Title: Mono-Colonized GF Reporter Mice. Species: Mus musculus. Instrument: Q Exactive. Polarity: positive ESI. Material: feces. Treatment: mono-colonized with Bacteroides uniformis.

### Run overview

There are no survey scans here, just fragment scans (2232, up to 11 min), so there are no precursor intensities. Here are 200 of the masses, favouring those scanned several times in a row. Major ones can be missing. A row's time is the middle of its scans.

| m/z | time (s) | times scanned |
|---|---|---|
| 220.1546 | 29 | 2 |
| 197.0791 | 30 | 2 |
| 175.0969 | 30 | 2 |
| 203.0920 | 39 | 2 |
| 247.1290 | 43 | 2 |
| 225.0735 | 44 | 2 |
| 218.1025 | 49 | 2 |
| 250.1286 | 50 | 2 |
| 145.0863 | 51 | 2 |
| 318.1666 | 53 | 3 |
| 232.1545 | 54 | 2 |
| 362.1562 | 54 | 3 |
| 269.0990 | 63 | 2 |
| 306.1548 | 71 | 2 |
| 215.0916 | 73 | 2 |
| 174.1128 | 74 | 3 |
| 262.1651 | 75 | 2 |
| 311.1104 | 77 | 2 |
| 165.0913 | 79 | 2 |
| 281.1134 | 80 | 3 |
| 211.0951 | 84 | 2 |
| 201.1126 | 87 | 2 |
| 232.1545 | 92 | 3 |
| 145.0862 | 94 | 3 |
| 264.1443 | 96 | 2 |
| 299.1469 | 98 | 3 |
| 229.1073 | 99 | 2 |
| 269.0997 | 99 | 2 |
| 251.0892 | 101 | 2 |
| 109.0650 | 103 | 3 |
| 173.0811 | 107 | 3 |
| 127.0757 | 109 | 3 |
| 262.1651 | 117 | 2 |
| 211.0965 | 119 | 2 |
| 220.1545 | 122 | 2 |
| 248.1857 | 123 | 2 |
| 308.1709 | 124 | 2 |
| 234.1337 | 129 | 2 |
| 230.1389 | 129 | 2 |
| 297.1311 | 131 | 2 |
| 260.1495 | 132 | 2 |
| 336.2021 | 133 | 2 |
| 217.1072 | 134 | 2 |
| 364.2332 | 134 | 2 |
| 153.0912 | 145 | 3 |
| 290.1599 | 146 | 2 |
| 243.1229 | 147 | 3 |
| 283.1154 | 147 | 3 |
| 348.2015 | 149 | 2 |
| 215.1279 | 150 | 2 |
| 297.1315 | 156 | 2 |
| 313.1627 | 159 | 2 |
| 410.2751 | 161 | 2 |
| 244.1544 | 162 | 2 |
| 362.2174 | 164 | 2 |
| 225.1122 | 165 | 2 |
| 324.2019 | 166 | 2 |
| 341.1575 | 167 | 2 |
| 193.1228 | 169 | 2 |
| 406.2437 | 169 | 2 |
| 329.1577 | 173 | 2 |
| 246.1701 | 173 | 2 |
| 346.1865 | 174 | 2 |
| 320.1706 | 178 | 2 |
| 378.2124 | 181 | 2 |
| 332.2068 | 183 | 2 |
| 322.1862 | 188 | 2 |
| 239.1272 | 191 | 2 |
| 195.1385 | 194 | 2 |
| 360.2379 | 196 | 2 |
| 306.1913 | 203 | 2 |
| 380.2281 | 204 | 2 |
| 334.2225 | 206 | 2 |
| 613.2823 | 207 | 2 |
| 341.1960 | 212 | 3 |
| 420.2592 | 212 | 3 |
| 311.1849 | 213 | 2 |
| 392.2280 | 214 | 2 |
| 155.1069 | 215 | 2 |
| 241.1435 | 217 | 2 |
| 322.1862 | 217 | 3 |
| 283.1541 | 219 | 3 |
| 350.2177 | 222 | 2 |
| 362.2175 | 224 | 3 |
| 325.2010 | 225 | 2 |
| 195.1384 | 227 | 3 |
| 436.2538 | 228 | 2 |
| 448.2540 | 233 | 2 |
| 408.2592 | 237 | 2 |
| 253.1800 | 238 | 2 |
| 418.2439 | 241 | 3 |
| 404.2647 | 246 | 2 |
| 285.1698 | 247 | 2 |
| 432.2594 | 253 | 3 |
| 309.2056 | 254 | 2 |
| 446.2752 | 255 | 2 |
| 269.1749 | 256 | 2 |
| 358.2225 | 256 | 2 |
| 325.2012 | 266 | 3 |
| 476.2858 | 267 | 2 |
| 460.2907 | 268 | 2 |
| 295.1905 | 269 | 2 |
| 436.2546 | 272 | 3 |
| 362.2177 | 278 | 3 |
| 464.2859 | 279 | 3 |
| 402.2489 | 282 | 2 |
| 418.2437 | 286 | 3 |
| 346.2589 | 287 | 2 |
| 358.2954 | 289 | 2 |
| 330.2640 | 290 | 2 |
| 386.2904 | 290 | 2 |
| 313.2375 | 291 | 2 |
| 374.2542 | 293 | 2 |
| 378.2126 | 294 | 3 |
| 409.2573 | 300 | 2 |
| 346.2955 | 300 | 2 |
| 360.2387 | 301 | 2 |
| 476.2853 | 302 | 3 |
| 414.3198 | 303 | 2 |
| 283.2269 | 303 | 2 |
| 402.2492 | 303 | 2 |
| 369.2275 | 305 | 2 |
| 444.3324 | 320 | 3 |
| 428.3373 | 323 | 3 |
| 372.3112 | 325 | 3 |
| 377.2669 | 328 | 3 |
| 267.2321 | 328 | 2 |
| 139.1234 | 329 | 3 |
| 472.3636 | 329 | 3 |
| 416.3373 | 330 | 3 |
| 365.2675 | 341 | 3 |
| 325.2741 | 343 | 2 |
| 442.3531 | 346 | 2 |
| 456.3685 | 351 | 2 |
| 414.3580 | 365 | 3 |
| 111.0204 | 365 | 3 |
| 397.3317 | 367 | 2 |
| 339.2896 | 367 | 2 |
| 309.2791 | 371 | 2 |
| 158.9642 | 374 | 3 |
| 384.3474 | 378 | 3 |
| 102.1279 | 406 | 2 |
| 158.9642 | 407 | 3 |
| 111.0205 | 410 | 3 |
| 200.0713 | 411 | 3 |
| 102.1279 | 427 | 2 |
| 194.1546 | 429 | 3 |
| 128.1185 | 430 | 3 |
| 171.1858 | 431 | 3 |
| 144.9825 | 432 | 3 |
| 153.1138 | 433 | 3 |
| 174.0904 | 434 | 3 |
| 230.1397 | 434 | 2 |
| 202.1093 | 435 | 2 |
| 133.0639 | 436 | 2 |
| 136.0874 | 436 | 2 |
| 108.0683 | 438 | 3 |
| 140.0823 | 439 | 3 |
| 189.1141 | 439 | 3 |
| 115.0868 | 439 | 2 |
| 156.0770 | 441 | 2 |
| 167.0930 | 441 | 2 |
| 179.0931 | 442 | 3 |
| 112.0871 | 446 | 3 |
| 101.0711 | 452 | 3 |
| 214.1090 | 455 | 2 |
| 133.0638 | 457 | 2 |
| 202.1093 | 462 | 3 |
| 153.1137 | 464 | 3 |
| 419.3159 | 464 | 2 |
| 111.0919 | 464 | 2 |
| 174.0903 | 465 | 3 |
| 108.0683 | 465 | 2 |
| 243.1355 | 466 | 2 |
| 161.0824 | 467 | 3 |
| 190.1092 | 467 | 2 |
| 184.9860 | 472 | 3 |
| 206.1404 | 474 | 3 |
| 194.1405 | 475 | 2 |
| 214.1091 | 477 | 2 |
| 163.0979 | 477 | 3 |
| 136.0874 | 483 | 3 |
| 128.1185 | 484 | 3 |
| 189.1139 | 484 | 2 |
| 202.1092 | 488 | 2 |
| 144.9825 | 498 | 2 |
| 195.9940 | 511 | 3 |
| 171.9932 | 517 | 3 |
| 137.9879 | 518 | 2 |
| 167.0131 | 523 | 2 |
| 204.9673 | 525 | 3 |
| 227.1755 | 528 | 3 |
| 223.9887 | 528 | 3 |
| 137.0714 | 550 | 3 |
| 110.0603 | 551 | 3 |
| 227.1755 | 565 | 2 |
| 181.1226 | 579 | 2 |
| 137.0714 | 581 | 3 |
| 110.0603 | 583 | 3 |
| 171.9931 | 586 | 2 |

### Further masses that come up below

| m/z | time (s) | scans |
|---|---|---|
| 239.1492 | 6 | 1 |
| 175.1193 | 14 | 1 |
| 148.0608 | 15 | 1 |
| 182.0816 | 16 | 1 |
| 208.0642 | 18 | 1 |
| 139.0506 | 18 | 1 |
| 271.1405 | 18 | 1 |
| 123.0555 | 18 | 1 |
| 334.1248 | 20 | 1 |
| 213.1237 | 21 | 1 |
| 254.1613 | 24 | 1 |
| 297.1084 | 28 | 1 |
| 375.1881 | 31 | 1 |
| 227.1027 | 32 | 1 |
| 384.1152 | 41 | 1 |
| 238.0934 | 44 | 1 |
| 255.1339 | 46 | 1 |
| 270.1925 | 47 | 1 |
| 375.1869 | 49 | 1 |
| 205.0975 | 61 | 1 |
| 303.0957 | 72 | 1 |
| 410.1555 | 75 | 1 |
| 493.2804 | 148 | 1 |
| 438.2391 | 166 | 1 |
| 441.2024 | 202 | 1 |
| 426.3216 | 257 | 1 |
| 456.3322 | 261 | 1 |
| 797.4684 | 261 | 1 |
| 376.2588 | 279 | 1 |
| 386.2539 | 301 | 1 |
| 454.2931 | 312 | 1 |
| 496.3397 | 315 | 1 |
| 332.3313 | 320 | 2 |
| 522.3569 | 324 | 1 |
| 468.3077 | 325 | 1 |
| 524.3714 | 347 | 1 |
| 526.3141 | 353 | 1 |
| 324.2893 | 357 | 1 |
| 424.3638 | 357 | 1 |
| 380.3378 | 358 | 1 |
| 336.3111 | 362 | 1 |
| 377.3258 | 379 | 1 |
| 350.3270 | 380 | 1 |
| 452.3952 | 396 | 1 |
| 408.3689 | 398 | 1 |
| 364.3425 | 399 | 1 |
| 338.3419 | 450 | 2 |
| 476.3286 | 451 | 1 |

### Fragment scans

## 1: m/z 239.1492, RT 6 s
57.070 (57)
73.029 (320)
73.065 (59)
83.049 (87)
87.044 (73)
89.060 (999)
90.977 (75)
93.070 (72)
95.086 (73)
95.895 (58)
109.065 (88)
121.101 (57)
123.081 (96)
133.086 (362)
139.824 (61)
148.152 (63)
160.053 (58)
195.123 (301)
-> [M+H]+ of C10H22O6; a weak lead is pentaethylene glycol, OCCOCCOCCOCCOCCO or something close to it. Confidence 0.50.
Possible structures for C10H22O6 [M+H]+ (probability): pentaethylene glycol, OCCOCCOCCOCCOCCO: 38%; other: 62%
Peak assignments: 57.070: C4H9+; 73.029: C3H5O2+; 73.065: C4H9O+; 83.049: C5H7O+; 87.044: C4H7O2+; 89.060: C4H9O2+; 93.070: C7H9+; 95.086: C7H11+; 109.065: C7H9O+; 133.086: C6H13O3+; 195.123: C8H19O5+ loss of C2H4O

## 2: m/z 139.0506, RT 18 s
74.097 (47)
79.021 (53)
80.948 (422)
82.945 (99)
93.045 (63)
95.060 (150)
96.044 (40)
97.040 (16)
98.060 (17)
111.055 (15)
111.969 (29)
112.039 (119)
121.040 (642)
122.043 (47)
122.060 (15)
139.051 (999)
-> Likely Urocanic acid, O=C(O)C=Cc1cnc[nH]1 (C6H6N2O2, [M+H]+). Confidence 0.82.
Possible structures for C6H6N2O2 [M+H]+ (probability): Urocanic acid, O=C(O)C=Cc1cnc[nH]1: 82%; other: 18%
Peak assignments: 93.045: C5H5N2+ loss of CH2O2; 95.060: C5H7N2+ loss of CO2; 96.044: C5H6NO+ loss of HNCO; 112.039: C5H6NO2+ loss of HCN; 121.040: C6H5N2O+ loss of H2O; 139.051: precursor

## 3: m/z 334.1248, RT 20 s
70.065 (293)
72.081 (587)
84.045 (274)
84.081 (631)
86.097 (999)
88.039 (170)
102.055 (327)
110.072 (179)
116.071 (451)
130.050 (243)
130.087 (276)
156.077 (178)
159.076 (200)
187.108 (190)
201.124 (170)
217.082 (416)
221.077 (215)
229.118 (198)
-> [M+H]+ of C12H19N3O8; a weak lead is Asp-Ala-Glu, CC(NC(=O)C(N)CC(=O)O)C(=O)NC(CCC(=O)O)C(=O)O or something close to it. Confidence 0.51.
Peak assignments: 70.065: C4H8N+; 72.081: C4H10N+; 84.045: C4H6NO+; 84.081: C5H10N+; 86.097: C5H12N+; 88.039: C3H6NO2+; 102.055: C4H8NO2+; 110.072: C5H8N3+; 116.071: C5H10NO2+; 130.050: C5H8NO3+; 130.087: C6H12NO2+; 156.077: C6H10N3O2+; 159.076: C6H11N2O3+; 187.108: C8H15N2O3+; 201.124: C9H17N2O3+; 217.082: C8H13N2O5+; 221.077: C7H13N2O6+; 229.118: C10H17N2O4+

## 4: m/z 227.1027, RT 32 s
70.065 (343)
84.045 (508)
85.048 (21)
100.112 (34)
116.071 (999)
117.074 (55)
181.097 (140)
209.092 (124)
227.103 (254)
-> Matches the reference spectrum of PyroGlu-Pro. Formula C10H14N2O4, ion [M+H]+, structure O=C1CCC(C(=O)N2CCCC2C(=O)O)N1.
Peak assignments: 70.065: C4H8N+ pyrrolinium (proline/pyrrolidine immonium); 84.045: C4H6NO+ from *C1CCC(=O)N1; 116.071: C5H10NO2+; 181.097: C9H13N2O2+ loss of CH2O2; 209.092: C10H13N2O3+ loss of H2O; 227.103: precursor

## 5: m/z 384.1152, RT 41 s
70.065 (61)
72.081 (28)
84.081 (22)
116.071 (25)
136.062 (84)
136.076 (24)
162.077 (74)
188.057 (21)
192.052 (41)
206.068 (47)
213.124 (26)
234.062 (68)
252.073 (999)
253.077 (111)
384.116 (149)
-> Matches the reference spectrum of S-N6-succinyladenosine. Formula C14H17N5O8, ion [M+H]+, structure O=C(O)CC(Nc1ncnc2c1ncn2C1OC(CO)C(O)C1O)C(=O)O.
Peak assignments: 136.062: C5H6N5+ protonated adenine; 162.077: C7H8N5+; 188.057: C8H6N5O+; 192.052: C7H6N5O2+; 206.068: C8H8N5O2+; 252.073: C9H10N5O4+ from *n1cnc2c(NC(CC(=O)O)C(=O)O)ncnc21; 384.116: precursor

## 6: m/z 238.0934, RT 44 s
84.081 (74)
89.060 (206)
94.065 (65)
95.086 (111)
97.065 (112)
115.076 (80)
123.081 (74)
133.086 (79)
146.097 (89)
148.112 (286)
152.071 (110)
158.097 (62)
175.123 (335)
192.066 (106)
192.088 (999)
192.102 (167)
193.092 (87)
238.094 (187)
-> [M+H]+ of C9H11N5O3; best candidate, uncertain: Sepiapterin, CC(O)C(=O)C1=Nc2c([nH]c(N)nc2=O)NC1. Confidence 0.50.
Possible structures for C9H11N5O3 [M+H]+ (probability): Sepiapterin, CC(O)C(=O)C1=Nc2c([nH]c(N)nc2=O)NC1: 50%; other: 50%
Peak assignments: 84.081: C5H10N+; 89.060: C4H9O2+; 94.065: C6H8N+; 97.065: C6H9O+; 115.076: C6H11O2+; 192.088: C8H10N5O+ loss of CH2O2; 238.094: precursor

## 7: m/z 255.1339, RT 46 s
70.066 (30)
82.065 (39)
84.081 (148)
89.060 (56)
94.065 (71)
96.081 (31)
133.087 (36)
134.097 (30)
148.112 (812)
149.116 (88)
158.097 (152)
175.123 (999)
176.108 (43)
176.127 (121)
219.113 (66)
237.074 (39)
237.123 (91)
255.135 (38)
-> [M+H]+ of C12H18N2O4; best candidate, uncertain: pyrraline, NC(CCCCn1c(C=O)ccc1CO)C(=O)O. Confidence 0.68.
Possible structures for C12H18N2O4 [M+H]+ (probability): pyrraline, NC(CCCCn1c(C=O)ccc1CO)C(=O)O: 68%; NC(CCCCc1cc(CO)[nH]c1C=O)C(=O)O: 4%; other: 28%
Peak assignments: 84.081: C5H10N+; 89.060: C4H9O2+; 94.065: C6H8N+; 148.112: C10H14N+; 158.097: C11H12N+; 175.123: C11H15N2+ loss of CH4O4; 176.108: C11H14NO+ loss of CH5NO3; 219.113: C12H15N2O2+ loss of 2 H2O; 237.123: C12H17N2O3+ loss of H2O; 255.135: precursor

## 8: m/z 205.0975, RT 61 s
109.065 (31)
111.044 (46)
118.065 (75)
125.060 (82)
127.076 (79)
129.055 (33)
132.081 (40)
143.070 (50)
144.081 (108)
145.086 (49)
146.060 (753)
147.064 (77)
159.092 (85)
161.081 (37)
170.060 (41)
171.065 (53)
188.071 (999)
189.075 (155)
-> [M+H]+ of C11H12N2O2. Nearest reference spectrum Tryptophan, NC(Cc1c[nH]c2ccccc12)C(=O)O; the fit is partial, so an isomer is as likely. The spectrum does not separate it from O=C(O)CNCc1c[nH]c2ccccc12.
Peak assignments: 118.065: C8H8N+ loss of C3H5NO2; 132.081: C9H10N+ loss of C2H3NO2; 144.081: C10H10N+ loss of CH3NO2; 146.060: C9H8NO+ loss of C2H5NO; 159.092: C10H11N2+ loss of CH2O2; 170.060: C11H8NO+ loss of H2O + NH3; 188.071: C11H10NO2+ loss of NH3

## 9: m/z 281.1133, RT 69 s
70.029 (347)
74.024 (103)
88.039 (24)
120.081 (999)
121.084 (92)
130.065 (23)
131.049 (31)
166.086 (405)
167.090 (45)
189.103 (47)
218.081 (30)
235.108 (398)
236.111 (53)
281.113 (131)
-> [M+H]+ of C13H16N2O5; best candidate, uncertain: beta-aspartyl-phenylalanine, NC(CC(=O)NC(Cc1ccccc1)C(=O)O)C(=O)O. Confidence 0.62.
Possible structures for C13H16N2O5 [M+H]+ (probability): beta-aspartyl-phenylalanine, NC(CC(=O)NC(Cc1ccccc1)C(=O)O)C(=O)O: 62%; Asp-Phe, NC(CC(=O)O)C(=O)NC(Cc1ccccc1)C(=O)O: 5%; other: 33%
Peak assignments: 70.029: C3H4NO+; 74.024: C2H4NO2+; 120.081: C8H10N+; 166.086: C9H12NO2+; 189.103: C11H13N2O+ loss of C2H4O4; 235.108: C12H15N2O3+ loss of CH2O2; 281.113: precursor

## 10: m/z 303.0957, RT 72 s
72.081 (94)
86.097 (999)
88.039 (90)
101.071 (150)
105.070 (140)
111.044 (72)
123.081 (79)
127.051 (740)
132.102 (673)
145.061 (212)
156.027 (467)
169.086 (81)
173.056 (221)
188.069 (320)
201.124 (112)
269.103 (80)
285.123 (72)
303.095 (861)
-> [M+Na]+ of C13H16N2O5; a weak lead is Asp-Phe, NC(CC(=O)O)C(=O)NC(Cc1ccccc1)C(=O)O or something close to it. Confidence 0.63. Likely class: Carboxylic acids and derivatives.
Peak assignments: 72.081: C4H10N+; 86.097: C5H12N+; 88.039: C3H6NO2+; 101.071: C4H9N2O+; 105.070: C8H9+; 111.044: C6H7O2+; 127.051: C5H7N2O2+; 145.061: C5H9N2O3+; 156.027: C4H7NNaO4+; 169.086: C9H13O3+; 173.056: C6H9N2O4+; 188.069: C9H11NNaO2+; 303.095: precursor

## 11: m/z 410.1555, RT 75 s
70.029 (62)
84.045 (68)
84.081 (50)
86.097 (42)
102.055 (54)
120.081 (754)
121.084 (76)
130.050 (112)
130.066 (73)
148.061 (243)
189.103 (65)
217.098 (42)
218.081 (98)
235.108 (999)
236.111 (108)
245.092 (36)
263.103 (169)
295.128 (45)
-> [M+H]+ of C18H23N3O8; a weak lead is Asp-Phe-Glu, NC(CC(=O)O)C(=O)NC(Cc1ccccc1)C(=O)NC(CCC(=O)O)C(=O)O or something close to it. Confidence 0.62.
Peak assignments: 70.029: C3H4NO+; 84.045: C4H6NO+; 84.081: C5H10N+; 86.097: C5H12N+; 102.055: C4H8NO2+; 120.081: C8H10N+; 130.050: C5H8NO3+; 130.066: C9H8N+; 148.061: C5H10NO4+; 189.103: C11H13N2O+; 217.098: C12H13N2O2+; 218.081: C12H12NO3+; 235.108: C12H15N2O3+; 263.103: C13H15N2O4+

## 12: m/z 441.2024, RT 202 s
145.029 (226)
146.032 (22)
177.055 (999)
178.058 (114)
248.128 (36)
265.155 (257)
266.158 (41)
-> [M+H]+, C24H28N2O6, COc1cc(C=CC(=O)NCCCCNC(=O)C=Cc2ccc(O)c(OC)c2)ccc1O, Diferuloyl putrescine [level 2].
Peak assignments: 145.029: C9H5O2+; 177.055: C10H9O3+ feruloyl acylium; 248.128: C14H18NO3+ from *CCCCNC(=O)C=Cc1ccc(O)c(OC)c1; 265.155: C14H21N2O3+ from *NCCCCNC(=O)C=Cc1ccc(O)c(OC)c1

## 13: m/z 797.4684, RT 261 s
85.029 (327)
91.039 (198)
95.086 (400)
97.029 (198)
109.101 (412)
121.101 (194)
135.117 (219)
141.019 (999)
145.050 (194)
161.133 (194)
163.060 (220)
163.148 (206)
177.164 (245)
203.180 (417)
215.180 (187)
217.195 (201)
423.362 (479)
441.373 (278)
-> [M+H]+ of C42H68O14; a weak lead is Soyasaponin III, CC1(C)CC(O)C2(C)CCC3(C)C(=CCC4C5(C)CCC(OC6OC(C(=O)O)C(O)C(O)C6OC6OC(CO)C(O)C(O)C6O)C(C)(CO)C5CCC43C)C2C1 or something close to it. Confidence 0.52.
Possible structures for C42H68O14 [M+H]+ (probability): Soyasaponin III, CC1(C)CC(O)C2(C)CCC3(C)C(=CCC4C5(C)CCC(OC6OC(C(=O)O)C(O)C(O)C6OC6OC(CO)C(O)C(O)C6O)C(C)(CO)C5CCC43C)C2C1: 29%; other: 71%
Peak assignments: 85.029: C4H5O2+; 91.039: C3H7O3+; 95.086: C7H11+; 97.029: C5H5O2+; 109.101: C8H13+; 135.117: C10H15+; 141.019: C6H5O4+; 145.050: C6H9O4+; 161.133: C12H17+; 163.060: C6H11O5+; 163.148: C12H19+; 177.164: C13H21+; 203.180: C15H23+; 215.180: C16H23+; 217.195: C16H25+; 423.362: C30H47O+; 441.373: C30H49O2+

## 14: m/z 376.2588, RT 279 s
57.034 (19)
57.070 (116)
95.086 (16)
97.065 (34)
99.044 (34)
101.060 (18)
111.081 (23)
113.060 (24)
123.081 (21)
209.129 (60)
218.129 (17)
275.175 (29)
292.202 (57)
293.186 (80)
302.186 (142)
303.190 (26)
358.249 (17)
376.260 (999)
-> [M+H]+ of C21H33N3O3; best candidate, uncertain: CC(C)(C)C(=O)Nc1cc(NC(=O)C(C)(C)C)cc(NC(=O)C(C)(C)C)c1. Confidence 0.57.
Possible structures for C21H33N3O3 [M+H]+ (probability): CC(C)(C)C(=O)Nc1cc(NC(=O)C(C)(C)C)cc(NC(=O)C(C)(C)C)c1: 57%; CC(C)(C)C(=O)Nc1cccc(NC(=O)C(C)(C)C)c1NC(=O)C(C)(C)C: 4%; other: 39%
Peak assignments: 57.034: C3H5O+; 57.070: C4H9+; 95.086: C7H11+; 97.065: C6H9O+; 99.044: C5H7O2+; 101.060: C5H9O2+; 111.081: C7H11O+; 113.060: C6H9O2+; 209.129: C11H17N2O2+; 218.129: C12H16N3O+; 275.175: C16H23N2O2+; 292.202: C16H26N3O2+ loss of C5H8O; 293.186: C16H25N2O3+ loss of C5H9N; 302.186: C17H24N3O2+ loss of C4H10O; 358.249: C21H32N3O2+ loss of H2O; 376.260: precursor

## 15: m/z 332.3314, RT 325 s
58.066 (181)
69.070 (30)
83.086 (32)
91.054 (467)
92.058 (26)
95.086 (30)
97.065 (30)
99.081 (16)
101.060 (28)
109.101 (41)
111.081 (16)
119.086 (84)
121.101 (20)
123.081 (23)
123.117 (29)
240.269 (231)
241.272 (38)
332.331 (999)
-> [M]+ of C23H42N; probably Benzyl-dimethyl-tetradecylammonium, CCCCCCCCCCCCCC[N+](C)(C)Cc1ccccc1 or a near isomer. Confidence 0.89. Likely class: Benzene and substituted derivatives.
Peak assignments: 58.066: C3H8N+; 69.070: C5H9+; 83.086: C6H11+; 91.054: C7H7+; 95.086: C7H11+; 109.101: C8H13+; 119.086: C9H11+; 123.117: C9H15+; 240.269: C16H34N+ loss of C7H8; 332.331: precursor

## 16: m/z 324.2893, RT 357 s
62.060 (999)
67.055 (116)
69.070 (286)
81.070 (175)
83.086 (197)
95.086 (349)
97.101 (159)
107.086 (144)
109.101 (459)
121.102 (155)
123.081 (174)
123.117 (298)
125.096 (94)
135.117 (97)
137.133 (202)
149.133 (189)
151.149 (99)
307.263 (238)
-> Fragments are those of a N-acylethanolamine. Mass fits NAE 18:2, C20H37NO2, as [M+H]+.
Peak assignments: 62.060: C2H8NO+; 67.055: C5H7+; 69.070: C5H9+; 81.070: C6H9+; 83.086: C6H11+; 95.086: C7H11+; 97.101: C7H13+; 107.086: C8H11+; 109.101: C8H13+; 123.117: C9H15+; 125.096: C8H13O+; 135.117: C10H15+; 137.133: C10H17+; 149.133: C11H17+; 151.149: C11H19+; 307.263: C20H35O2+ loss of NH3

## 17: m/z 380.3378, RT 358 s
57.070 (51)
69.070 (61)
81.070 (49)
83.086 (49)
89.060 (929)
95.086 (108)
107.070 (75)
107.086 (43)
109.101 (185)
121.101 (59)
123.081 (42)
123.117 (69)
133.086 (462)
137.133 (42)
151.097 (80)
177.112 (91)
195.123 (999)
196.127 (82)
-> [M+NH4]+ of C20H42O5; a weak lead is 3,6,9,12-Tetraoxatetracosan-1-ol, CCCCCCCCCCCCOCCOCCOCCOCCO or something close to it. Confidence 0.67. Likely class: Organooxygen compounds.
Peak assignments: 57.070: C4H9+; 69.070: C5H9+; 81.070: C6H9+; 83.086: C6H11+; 95.086: C7H11+; 107.070: C4H11O3+; 107.086: C8H11+; 109.101: C8H13+; 123.117: C9H15+; 137.133: C10H17+; 151.097: C6H15O4+; 195.123: C8H19O5+

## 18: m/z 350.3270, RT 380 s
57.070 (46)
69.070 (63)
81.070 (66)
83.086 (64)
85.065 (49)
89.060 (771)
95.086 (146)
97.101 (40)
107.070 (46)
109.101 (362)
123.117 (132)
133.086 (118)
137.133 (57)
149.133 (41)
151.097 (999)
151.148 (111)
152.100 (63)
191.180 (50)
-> [M+NH4]+ of C19H40O4; a weak lead is 2-[2-(2-tridecoxyethoxy)ethoxy]ethanol, CCCCCCCCCCCCCOCCOCCOCCO or something close to it. Confidence 0.51.
Possible structures for C19H40O4 [M+NH4]+ (probability): 2-[2-(2-tridecoxyethoxy)ethoxy]ethanol, CCCCCCCCCCCCCOCCOCCOCCO: 38%; 2-[2-(2-tridecan-2-yloxyethoxy)ethoxy]ethanol, CCCCCCCCCCCC(C)OCCOCCOCCO: 5%; 2-[2-[2-(11-methyldodecoxy)ethoxy]ethoxy]ethanol, CC(C)CCCCCCCCCCOCCOCCOCCO: 4%; other: 53%
Peak assignments: 57.070: C4H9+; 69.070: C5H9+; 81.070: C6H9+; 83.086: C6H11+; 85.065: C5H9O+; 95.086: C7H11+; 107.070: C4H11O3+; 109.101: C8H13+; 123.117: C9H15+; 137.133: C10H17+; 149.133: C11H17+; 151.097: C6H15O4+; 151.148: C11H19+; 191.180: C14H23+

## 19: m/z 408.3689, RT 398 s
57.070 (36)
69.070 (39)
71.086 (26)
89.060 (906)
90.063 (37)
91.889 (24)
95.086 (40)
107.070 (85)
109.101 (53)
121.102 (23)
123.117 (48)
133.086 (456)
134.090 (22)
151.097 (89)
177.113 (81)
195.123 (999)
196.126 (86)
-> [M+NH4]+ of C22H46O5; a weak lead is 2-[2-[2-(2-tetradecoxyethoxy)ethoxy]ethoxy]ethanol, CCCCCCCCCCCCCCOCCOCCOCCOCCO or something close to it. Confidence 0.63.
Peak assignments: 107.070: C4H11O3+; 109.101: C8H13+; 123.117: C9H15+; 151.097: C6H15O4+; 195.123: C8H19O5+

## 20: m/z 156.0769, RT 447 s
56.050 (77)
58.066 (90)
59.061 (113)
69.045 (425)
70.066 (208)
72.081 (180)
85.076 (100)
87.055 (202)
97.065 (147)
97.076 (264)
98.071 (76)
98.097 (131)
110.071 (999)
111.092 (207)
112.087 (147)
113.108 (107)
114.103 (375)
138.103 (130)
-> [M+H]+ of C6H9N3O2; best candidate, uncertain: histidine, NC(Cc1c[nH]cn1)C(=O)O. Confidence 0.62.
Possible structures for C6H9N3O2 [M+H]+ (probability): histidine, NC(Cc1c[nH]cn1)C(=O)O: 62%; other: 38%
Peak assignments: 56.050: C3H6N+; 58.066: C3H8N+ loss of C3H2N2O2; 59.061: C2H7N2+ loss of C4H3NO2; 69.045: C3H5N2+ loss of C3H5NO2; 70.066: C4H8N+ loss of C2H2N2O2; 72.081: C4H10N+ loss of C2N2O2; 85.076: C4H9N2+ loss of C2HNO2; 87.055: C3H7N2O+ loss of C3H3NO; 97.076: C5H9N2+ loss of CHNO2; 98.071: C4H8N3+ loss of C2H2O2; 110.071: C5H8N3+ loss of CH2O2; 112.087: C5H10N3+ loss of CO2

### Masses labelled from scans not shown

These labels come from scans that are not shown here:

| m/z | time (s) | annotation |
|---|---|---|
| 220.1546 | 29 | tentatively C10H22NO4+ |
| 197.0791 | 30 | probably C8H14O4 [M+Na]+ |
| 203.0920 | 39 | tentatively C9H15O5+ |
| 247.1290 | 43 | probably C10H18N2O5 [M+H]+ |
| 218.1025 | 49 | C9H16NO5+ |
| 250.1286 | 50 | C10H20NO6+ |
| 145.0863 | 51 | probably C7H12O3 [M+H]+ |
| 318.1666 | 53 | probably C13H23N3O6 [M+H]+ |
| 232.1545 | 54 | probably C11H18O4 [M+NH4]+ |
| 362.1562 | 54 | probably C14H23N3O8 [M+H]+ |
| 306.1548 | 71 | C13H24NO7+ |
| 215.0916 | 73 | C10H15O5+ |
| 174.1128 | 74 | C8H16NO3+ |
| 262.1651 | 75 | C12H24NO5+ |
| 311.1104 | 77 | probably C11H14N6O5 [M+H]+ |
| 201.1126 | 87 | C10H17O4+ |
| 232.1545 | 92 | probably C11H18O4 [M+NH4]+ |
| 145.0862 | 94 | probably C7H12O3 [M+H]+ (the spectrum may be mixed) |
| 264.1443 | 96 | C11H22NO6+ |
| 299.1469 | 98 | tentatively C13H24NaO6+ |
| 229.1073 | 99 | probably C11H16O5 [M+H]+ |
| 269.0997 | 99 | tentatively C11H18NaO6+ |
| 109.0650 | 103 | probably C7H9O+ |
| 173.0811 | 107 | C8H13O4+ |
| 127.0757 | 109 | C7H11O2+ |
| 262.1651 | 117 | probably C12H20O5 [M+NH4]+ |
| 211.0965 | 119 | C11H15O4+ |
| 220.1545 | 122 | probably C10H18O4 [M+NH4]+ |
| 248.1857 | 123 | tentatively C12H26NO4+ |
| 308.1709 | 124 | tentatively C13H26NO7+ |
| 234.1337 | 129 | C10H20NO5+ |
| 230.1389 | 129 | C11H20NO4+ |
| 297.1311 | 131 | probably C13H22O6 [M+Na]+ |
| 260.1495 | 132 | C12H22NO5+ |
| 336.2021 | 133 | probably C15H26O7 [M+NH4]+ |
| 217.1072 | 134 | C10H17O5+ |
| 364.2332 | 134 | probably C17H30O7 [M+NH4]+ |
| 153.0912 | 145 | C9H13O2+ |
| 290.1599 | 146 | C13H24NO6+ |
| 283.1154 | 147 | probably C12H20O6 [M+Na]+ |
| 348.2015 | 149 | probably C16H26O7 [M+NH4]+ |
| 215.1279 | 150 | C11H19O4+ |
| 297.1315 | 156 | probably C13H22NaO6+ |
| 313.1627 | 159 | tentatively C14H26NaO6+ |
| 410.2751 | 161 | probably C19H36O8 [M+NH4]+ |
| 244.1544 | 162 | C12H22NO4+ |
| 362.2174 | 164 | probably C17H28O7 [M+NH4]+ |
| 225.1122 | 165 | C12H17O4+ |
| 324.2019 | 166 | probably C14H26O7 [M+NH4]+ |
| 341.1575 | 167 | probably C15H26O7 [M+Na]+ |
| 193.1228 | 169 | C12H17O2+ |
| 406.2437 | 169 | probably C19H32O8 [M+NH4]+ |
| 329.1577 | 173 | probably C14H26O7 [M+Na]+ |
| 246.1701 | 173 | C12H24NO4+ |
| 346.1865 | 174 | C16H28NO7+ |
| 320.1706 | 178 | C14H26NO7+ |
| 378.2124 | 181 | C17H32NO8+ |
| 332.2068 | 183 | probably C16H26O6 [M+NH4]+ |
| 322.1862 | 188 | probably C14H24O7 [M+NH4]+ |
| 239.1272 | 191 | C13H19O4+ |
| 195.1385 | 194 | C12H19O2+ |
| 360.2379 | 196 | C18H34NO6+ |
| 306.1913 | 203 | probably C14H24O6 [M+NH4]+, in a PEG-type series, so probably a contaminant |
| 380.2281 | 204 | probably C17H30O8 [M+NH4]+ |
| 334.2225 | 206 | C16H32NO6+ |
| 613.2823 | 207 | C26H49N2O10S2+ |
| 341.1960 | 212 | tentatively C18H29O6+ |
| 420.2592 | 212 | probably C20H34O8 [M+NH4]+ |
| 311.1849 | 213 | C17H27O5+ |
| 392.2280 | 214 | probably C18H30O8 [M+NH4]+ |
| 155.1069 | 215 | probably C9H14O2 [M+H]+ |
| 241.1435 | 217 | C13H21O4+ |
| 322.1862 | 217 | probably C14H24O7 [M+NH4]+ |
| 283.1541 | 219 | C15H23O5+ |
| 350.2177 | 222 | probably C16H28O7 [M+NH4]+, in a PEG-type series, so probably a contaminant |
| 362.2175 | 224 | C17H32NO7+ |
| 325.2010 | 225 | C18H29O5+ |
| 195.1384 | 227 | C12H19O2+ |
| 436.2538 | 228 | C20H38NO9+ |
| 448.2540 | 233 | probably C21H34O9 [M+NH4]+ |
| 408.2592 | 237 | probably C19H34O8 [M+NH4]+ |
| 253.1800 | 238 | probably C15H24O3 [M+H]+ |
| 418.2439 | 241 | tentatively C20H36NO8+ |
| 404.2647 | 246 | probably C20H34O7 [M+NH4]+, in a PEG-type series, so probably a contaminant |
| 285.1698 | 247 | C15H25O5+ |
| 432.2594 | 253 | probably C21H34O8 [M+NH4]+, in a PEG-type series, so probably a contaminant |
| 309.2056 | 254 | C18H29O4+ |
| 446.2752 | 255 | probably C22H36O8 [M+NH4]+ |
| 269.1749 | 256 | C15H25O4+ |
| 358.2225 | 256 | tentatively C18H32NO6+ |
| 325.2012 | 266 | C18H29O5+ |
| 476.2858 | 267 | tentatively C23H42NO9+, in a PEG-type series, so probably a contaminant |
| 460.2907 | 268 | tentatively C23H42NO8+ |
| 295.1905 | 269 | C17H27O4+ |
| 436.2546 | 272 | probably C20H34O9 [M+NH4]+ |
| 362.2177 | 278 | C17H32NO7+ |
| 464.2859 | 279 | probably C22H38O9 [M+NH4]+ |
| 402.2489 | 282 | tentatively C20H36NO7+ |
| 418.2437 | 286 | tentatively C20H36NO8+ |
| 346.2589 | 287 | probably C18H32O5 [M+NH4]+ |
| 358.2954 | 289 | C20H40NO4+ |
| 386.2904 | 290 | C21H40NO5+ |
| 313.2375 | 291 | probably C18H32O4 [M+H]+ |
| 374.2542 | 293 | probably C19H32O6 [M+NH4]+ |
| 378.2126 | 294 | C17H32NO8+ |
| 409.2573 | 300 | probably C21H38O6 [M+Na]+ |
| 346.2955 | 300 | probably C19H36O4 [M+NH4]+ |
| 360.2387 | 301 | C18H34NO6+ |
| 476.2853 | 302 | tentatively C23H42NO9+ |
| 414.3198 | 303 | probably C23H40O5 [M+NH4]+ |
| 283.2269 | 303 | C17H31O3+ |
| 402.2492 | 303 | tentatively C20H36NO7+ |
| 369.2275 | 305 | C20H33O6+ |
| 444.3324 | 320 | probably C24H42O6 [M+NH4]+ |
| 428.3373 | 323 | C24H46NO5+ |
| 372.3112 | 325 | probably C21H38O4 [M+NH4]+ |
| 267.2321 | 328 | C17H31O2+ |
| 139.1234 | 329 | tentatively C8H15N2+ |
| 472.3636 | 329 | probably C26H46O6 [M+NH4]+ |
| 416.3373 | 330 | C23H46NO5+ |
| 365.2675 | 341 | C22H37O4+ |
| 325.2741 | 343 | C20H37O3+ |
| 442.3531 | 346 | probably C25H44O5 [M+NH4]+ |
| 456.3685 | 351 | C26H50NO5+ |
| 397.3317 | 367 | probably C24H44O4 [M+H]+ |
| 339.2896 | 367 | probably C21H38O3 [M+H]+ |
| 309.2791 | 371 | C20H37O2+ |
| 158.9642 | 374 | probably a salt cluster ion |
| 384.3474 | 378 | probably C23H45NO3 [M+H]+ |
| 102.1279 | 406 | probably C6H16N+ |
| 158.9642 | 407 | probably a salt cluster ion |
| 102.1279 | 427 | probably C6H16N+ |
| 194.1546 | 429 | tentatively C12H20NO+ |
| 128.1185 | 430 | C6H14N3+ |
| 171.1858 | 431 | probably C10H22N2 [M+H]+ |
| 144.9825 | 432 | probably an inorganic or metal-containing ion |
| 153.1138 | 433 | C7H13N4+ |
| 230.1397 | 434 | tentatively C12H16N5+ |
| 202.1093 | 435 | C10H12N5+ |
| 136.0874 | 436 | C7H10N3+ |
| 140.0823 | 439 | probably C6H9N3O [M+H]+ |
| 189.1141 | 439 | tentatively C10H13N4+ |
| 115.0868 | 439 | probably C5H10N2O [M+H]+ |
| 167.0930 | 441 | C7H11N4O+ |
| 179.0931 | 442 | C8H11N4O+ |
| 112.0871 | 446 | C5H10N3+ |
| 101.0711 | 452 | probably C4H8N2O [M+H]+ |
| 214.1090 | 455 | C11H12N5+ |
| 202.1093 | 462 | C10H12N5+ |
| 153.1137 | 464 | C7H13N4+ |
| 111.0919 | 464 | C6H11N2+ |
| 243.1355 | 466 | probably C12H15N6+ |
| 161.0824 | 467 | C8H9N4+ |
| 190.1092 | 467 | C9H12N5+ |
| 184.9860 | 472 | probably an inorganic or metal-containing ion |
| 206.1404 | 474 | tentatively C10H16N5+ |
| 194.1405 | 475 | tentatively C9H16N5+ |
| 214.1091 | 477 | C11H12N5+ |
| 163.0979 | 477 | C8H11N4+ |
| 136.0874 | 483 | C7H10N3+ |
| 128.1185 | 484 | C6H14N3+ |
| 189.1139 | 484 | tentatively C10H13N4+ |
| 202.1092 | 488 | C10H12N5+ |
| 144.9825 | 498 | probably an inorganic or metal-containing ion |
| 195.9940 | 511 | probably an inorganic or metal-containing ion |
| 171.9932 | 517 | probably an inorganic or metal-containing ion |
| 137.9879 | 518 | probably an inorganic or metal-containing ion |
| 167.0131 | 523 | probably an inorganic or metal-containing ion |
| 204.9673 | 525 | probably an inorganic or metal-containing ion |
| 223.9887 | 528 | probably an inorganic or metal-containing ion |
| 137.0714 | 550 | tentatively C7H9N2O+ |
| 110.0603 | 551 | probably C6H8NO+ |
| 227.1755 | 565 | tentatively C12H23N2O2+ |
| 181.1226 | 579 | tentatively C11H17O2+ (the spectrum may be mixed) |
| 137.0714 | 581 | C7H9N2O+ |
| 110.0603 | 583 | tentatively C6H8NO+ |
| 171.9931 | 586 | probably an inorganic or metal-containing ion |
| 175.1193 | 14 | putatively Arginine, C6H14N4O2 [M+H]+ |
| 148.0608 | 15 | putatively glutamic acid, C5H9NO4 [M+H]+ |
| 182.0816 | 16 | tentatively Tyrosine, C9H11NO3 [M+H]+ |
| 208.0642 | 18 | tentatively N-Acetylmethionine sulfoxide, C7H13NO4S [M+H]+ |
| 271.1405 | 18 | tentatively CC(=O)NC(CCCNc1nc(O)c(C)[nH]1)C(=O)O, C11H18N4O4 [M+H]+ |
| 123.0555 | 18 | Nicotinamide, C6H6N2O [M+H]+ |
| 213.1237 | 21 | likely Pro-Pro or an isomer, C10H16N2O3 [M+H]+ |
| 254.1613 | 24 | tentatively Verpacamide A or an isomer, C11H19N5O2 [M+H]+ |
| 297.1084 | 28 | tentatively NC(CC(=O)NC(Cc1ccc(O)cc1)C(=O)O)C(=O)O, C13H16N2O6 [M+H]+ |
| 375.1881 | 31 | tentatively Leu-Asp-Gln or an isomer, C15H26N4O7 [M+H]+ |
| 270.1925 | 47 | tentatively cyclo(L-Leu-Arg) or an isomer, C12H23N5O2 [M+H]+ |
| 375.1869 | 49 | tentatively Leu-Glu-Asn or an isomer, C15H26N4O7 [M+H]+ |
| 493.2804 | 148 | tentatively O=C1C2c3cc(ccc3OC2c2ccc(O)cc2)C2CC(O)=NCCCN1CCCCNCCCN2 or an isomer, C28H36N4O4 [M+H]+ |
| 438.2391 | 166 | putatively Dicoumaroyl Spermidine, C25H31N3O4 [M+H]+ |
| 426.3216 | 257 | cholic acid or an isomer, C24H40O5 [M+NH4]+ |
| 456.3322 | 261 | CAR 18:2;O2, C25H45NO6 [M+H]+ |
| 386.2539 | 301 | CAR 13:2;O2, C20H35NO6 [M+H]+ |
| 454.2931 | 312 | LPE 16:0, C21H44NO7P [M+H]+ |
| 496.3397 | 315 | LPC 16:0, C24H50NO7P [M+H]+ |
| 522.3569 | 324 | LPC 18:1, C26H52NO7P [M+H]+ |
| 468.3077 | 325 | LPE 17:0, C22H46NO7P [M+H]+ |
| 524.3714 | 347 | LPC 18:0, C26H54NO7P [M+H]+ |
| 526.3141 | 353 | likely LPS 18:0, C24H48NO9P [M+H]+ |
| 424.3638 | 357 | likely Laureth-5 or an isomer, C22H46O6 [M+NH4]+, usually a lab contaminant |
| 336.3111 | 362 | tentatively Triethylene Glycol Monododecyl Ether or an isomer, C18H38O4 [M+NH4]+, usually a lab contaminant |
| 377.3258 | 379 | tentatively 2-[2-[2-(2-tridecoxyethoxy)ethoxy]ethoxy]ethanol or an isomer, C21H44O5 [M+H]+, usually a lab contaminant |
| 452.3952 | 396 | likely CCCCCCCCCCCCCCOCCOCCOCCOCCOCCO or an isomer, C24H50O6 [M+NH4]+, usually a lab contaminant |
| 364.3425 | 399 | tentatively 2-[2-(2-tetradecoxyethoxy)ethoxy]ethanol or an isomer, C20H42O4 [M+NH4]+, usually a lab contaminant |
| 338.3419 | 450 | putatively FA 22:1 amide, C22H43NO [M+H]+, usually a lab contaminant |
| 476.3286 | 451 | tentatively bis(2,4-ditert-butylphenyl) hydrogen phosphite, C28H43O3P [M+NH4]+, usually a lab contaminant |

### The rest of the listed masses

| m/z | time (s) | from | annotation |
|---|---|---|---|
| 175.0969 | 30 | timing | probably [M+H]+ of the molecule that gives 197.0791 (C8H14O4) |
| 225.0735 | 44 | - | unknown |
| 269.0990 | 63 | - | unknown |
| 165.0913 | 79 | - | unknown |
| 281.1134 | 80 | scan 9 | tentatively beta-aspartyl-phenylalanine, C13H16N2O5 [M+H]+ |
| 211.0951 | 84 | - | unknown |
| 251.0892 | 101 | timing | probably [M+Na]+ of the molecule that gives 229.1073 (C11H16O5) |
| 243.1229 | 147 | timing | probably [M+H-H2O]+ of the molecule that gives 283.1154 (C12H20O6) |
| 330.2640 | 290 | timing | probably [M+NH4]+ of the molecule that gives 313.2375 (C18H32O4) |
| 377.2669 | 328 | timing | probably [M+Na]+ of the molecule that gives 372.3112 (C21H38O4) |
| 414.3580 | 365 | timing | probably [M+NH4]+ of the molecule that gives 397.3317 (C24H44O4) |
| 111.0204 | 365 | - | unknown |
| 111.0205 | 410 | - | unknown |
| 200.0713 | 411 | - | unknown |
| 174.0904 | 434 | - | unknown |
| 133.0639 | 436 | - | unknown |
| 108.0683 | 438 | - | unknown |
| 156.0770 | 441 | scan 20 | tentatively histidine, C6H9N3O2 [M+H]+ |
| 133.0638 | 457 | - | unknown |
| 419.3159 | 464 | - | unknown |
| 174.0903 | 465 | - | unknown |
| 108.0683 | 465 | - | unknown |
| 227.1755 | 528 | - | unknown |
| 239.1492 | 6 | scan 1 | tentatively pentaethylene glycol or an isomer, C10H22O6 [M+H]+, usually a lab contaminant |
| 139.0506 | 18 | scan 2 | likely Urocanic acid, C6H6N2O2 [M+H]+ |
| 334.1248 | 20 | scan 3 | tentatively Asp-Ala-Glu or an isomer, C12H19N3O8 [M+H]+ |
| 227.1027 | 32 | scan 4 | putatively PyroGlu-Pro, C10H14N2O4 [M+H]+ |
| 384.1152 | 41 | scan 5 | putatively S-N6-succinyladenosine, C14H17N5O8 [M+H]+ |
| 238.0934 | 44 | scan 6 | tentatively Sepiapterin, C9H11N5O3 [M+H]+ |
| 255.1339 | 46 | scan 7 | tentatively pyrraline, C12H18N2O4 [M+H]+ |
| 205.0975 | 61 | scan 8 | tentatively Tryptophan or an isomer, C11H12N2O2 [M+H]+ |
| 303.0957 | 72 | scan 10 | tentatively Asp-Phe or an isomer, C13H16N2O5 [M+Na]+ |
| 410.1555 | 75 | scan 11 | tentatively Asp-Phe-Glu or an isomer, C18H23N3O8 [M+H]+ |
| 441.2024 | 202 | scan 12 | putatively Diferuloyl putrescine, C24H28N2O6 [M+H]+ |
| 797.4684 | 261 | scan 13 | tentatively Soyasaponin III or an isomer, C42H68O14 [M+H]+ |
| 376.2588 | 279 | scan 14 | tentatively CC(C)(C)C(=O)Nc1cc(NC(=O)C(C)(C)C)cc(NC(=O)C(C)(C)C)c1, C21H33N3O3 [M+H]+, usually a lab contaminant |
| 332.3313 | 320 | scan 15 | likely Benzyl-dimethyl-tetradecylammonium or an isomer, C23H42N [M]+, usually a lab contaminant |
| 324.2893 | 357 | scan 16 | NAE 18:2, C20H37NO2 [M+H]+ |
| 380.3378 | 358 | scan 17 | tentatively 3,6,9,12-Tetraoxatetracosan-1-ol or an isomer, C20H42O5 [M+NH4]+, usually a lab contaminant |
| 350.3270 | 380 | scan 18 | tentatively 2-[2-(2-tridecoxyethoxy)ethoxy]ethanol or an isomer, C19H40O4 [M+NH4]+, usually a lab contaminant |
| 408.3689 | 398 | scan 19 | tentatively 2-[2-[2-(2-tetradecoxyethoxy)ethoxy]ethoxy]ethanol or an isomer, C22H46O5 [M+NH4]+, usually a lab contaminant |

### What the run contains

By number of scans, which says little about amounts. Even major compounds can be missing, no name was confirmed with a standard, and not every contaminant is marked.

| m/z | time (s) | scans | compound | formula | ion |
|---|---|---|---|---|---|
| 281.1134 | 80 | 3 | tentatively beta-aspartyl-phenylalanine | C13H16N2O5 | [M+H]+ |
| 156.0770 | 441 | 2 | tentatively histidine | C6H9N3O2 | [M+H]+ |
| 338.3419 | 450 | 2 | putatively FA 22:1 amide, usually a lab contaminant | C22H43NO | [M+H]+ |
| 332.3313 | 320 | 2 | likely Benzyl-dimethyl-tetradecylammonium or an isomer, usually a lab contaminant | C23H42N | [M]+ |
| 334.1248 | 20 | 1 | tentatively Asp-Ala-Glu or an isomer | C12H19N3O8 | [M+H]+ |
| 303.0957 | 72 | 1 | tentatively Asp-Phe or an isomer | C13H16N2O5 | [M+Na]+ |
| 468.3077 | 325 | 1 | LPE 17:0 | C22H46NO7P | [M+H]+ |
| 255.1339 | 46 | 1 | tentatively pyrraline | C12H18N2O4 | [M+H]+ |
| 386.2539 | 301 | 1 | CAR 13:2;O2 | C20H35NO6 | [M+H]+ |
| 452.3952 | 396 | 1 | likely CCCCCCCCCCCCCCOCCOCCOCCOCCOCCO or an isomer, usually a lab contaminant | C24H50O6 | [M+NH4]+ |
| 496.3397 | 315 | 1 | LPC 16:0 | C24H50NO7P | [M+H]+ |
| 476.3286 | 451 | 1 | tentatively bis(2,4-ditert-butylphenyl) hydrogen phosphite, usually a lab contaminant | C28H43O3P | [M+NH4]+ |
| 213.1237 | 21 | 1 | likely Pro-Pro or an isomer | C10H16N2O3 | [M+H]+ |
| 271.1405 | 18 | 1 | tentatively CC(=O)NC(CCCNc1nc(O)c(C)[nH]1)C(=O)O | C11H18N4O4 | [M+H]+ |
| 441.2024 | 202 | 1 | putatively Diferuloyl putrescine | C24H28N2O6 | [M+H]+ |
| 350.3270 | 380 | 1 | tentatively 2-[2-(2-tridecoxyethoxy)ethoxy]ethanol or an isomer, usually a lab contaminant | C19H40O4 | [M+NH4]+ |
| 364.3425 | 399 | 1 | tentatively 2-[2-(2-tetradecoxyethoxy)ethoxy]ethanol or an isomer, usually a lab contaminant | C20H42O4 | [M+NH4]+ |
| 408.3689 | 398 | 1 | tentatively 2-[2-[2-(2-tetradecoxyethoxy)ethoxy]ethoxy]ethanol or an isomer, usually a lab contaminant | C22H46O5 | [M+NH4]+ |
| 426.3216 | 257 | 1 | cholic acid or an isomer | C24H40O5 | [M+NH4]+ |
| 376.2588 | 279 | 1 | tentatively CC(C)(C)C(=O)Nc1cc(NC(=O)C(C)(C)C)cc(NC(=O)C(C)(C)C)c1, usually a lab contaminant | C21H33N3O3 | [M+H]+ |
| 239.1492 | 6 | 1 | tentatively pentaethylene glycol or an isomer, usually a lab contaminant | C10H22O6 | [M+H]+ |
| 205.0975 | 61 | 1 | tentatively Tryptophan or an isomer | C11H12N2O2 | [M+H]+ |
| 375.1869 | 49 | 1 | tentatively Leu-Glu-Asn or an isomer | C15H26N4O7 | [M+H]+ |
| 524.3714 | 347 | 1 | LPC 18:0 | C26H54NO7P | [M+H]+ |
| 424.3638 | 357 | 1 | likely Laureth-5 or an isomer, usually a lab contaminant | C22H46O6 | [M+NH4]+ |
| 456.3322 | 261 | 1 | CAR 18:2;O2 | C25H45NO6 | [M+H]+ |
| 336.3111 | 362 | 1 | tentatively Triethylene Glycol Monododecyl Ether or an isomer, usually a lab contaminant | C18H38O4 | [M+NH4]+ |
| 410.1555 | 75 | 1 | tentatively Asp-Phe-Glu or an isomer | C18H23N3O8 | [M+H]+ |
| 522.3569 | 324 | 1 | LPC 18:1 | C26H52NO7P | [M+H]+ |
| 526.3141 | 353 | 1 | likely LPS 18:0 | C24H48NO9P | [M+H]+ |
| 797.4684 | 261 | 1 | tentatively Soyasaponin III or an isomer | C42H68O14 | [M+H]+ |
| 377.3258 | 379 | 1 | tentatively 2-[2-[2-(2-tridecoxyethoxy)ethoxy]ethoxy]ethanol or an isomer, usually a lab contaminant | C21H44O5 | [M+H]+ |
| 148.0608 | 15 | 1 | putatively glutamic acid | C5H9NO4 | [M+H]+ |
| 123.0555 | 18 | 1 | Nicotinamide | C6H6N2O | [M+H]+ |
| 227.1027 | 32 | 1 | putatively PyroGlu-Pro | C10H14N2O4 | [M+H]+ |
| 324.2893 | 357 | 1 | NAE 18:2 | C20H37NO2 | [M+H]+ |
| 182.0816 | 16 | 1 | tentatively Tyrosine | C9H11NO3 | [M+H]+ |
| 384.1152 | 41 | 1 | putatively S-N6-succinyladenosine | C14H17N5O8 | [M+H]+ |
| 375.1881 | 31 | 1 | tentatively Leu-Asp-Gln or an isomer | C15H26N4O7 | [M+H]+ |
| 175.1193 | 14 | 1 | putatively Arginine | C6H14N4O2 | [M+H]+ |
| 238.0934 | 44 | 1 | tentatively Sepiapterin | C9H11N5O3 | [M+H]+ |
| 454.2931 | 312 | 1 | LPE 16:0 | C21H44NO7P | [M+H]+ |
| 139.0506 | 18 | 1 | likely Urocanic acid | C6H6N2O2 | [M+H]+ |
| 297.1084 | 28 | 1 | tentatively NC(CC(=O)NC(Cc1ccc(O)cc1)C(=O)O)C(=O)O | C13H16N2O6 | [M+H]+ |
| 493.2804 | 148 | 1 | tentatively O=C1C2c3cc(ccc3OC2c2ccc(O)cc2)C2CC(O)=NCCCN1CCCCNCCCN2 or an isomer | C28H36N4O4 | [M+H]+ |
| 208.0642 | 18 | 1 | tentatively N-Acetylmethionine sulfoxide | C7H13NO4S | [M+H]+ |
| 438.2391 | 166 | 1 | putatively Dicoumaroyl Spermidine | C25H31N3O4 | [M+H]+ |
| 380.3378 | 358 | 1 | tentatively 3,6,9,12-Tetraoxatetracosan-1-ol or an isomer, usually a lab contaminant | C20H42O5 | [M+NH4]+ |
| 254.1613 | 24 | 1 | tentatively Verpacamide A or an isomer | C11H19N5O2 | [M+H]+ |
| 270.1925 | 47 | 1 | tentatively cyclo(L-Leu-Arg) or an isomer | C12H23N5O2 | [M+H]+ |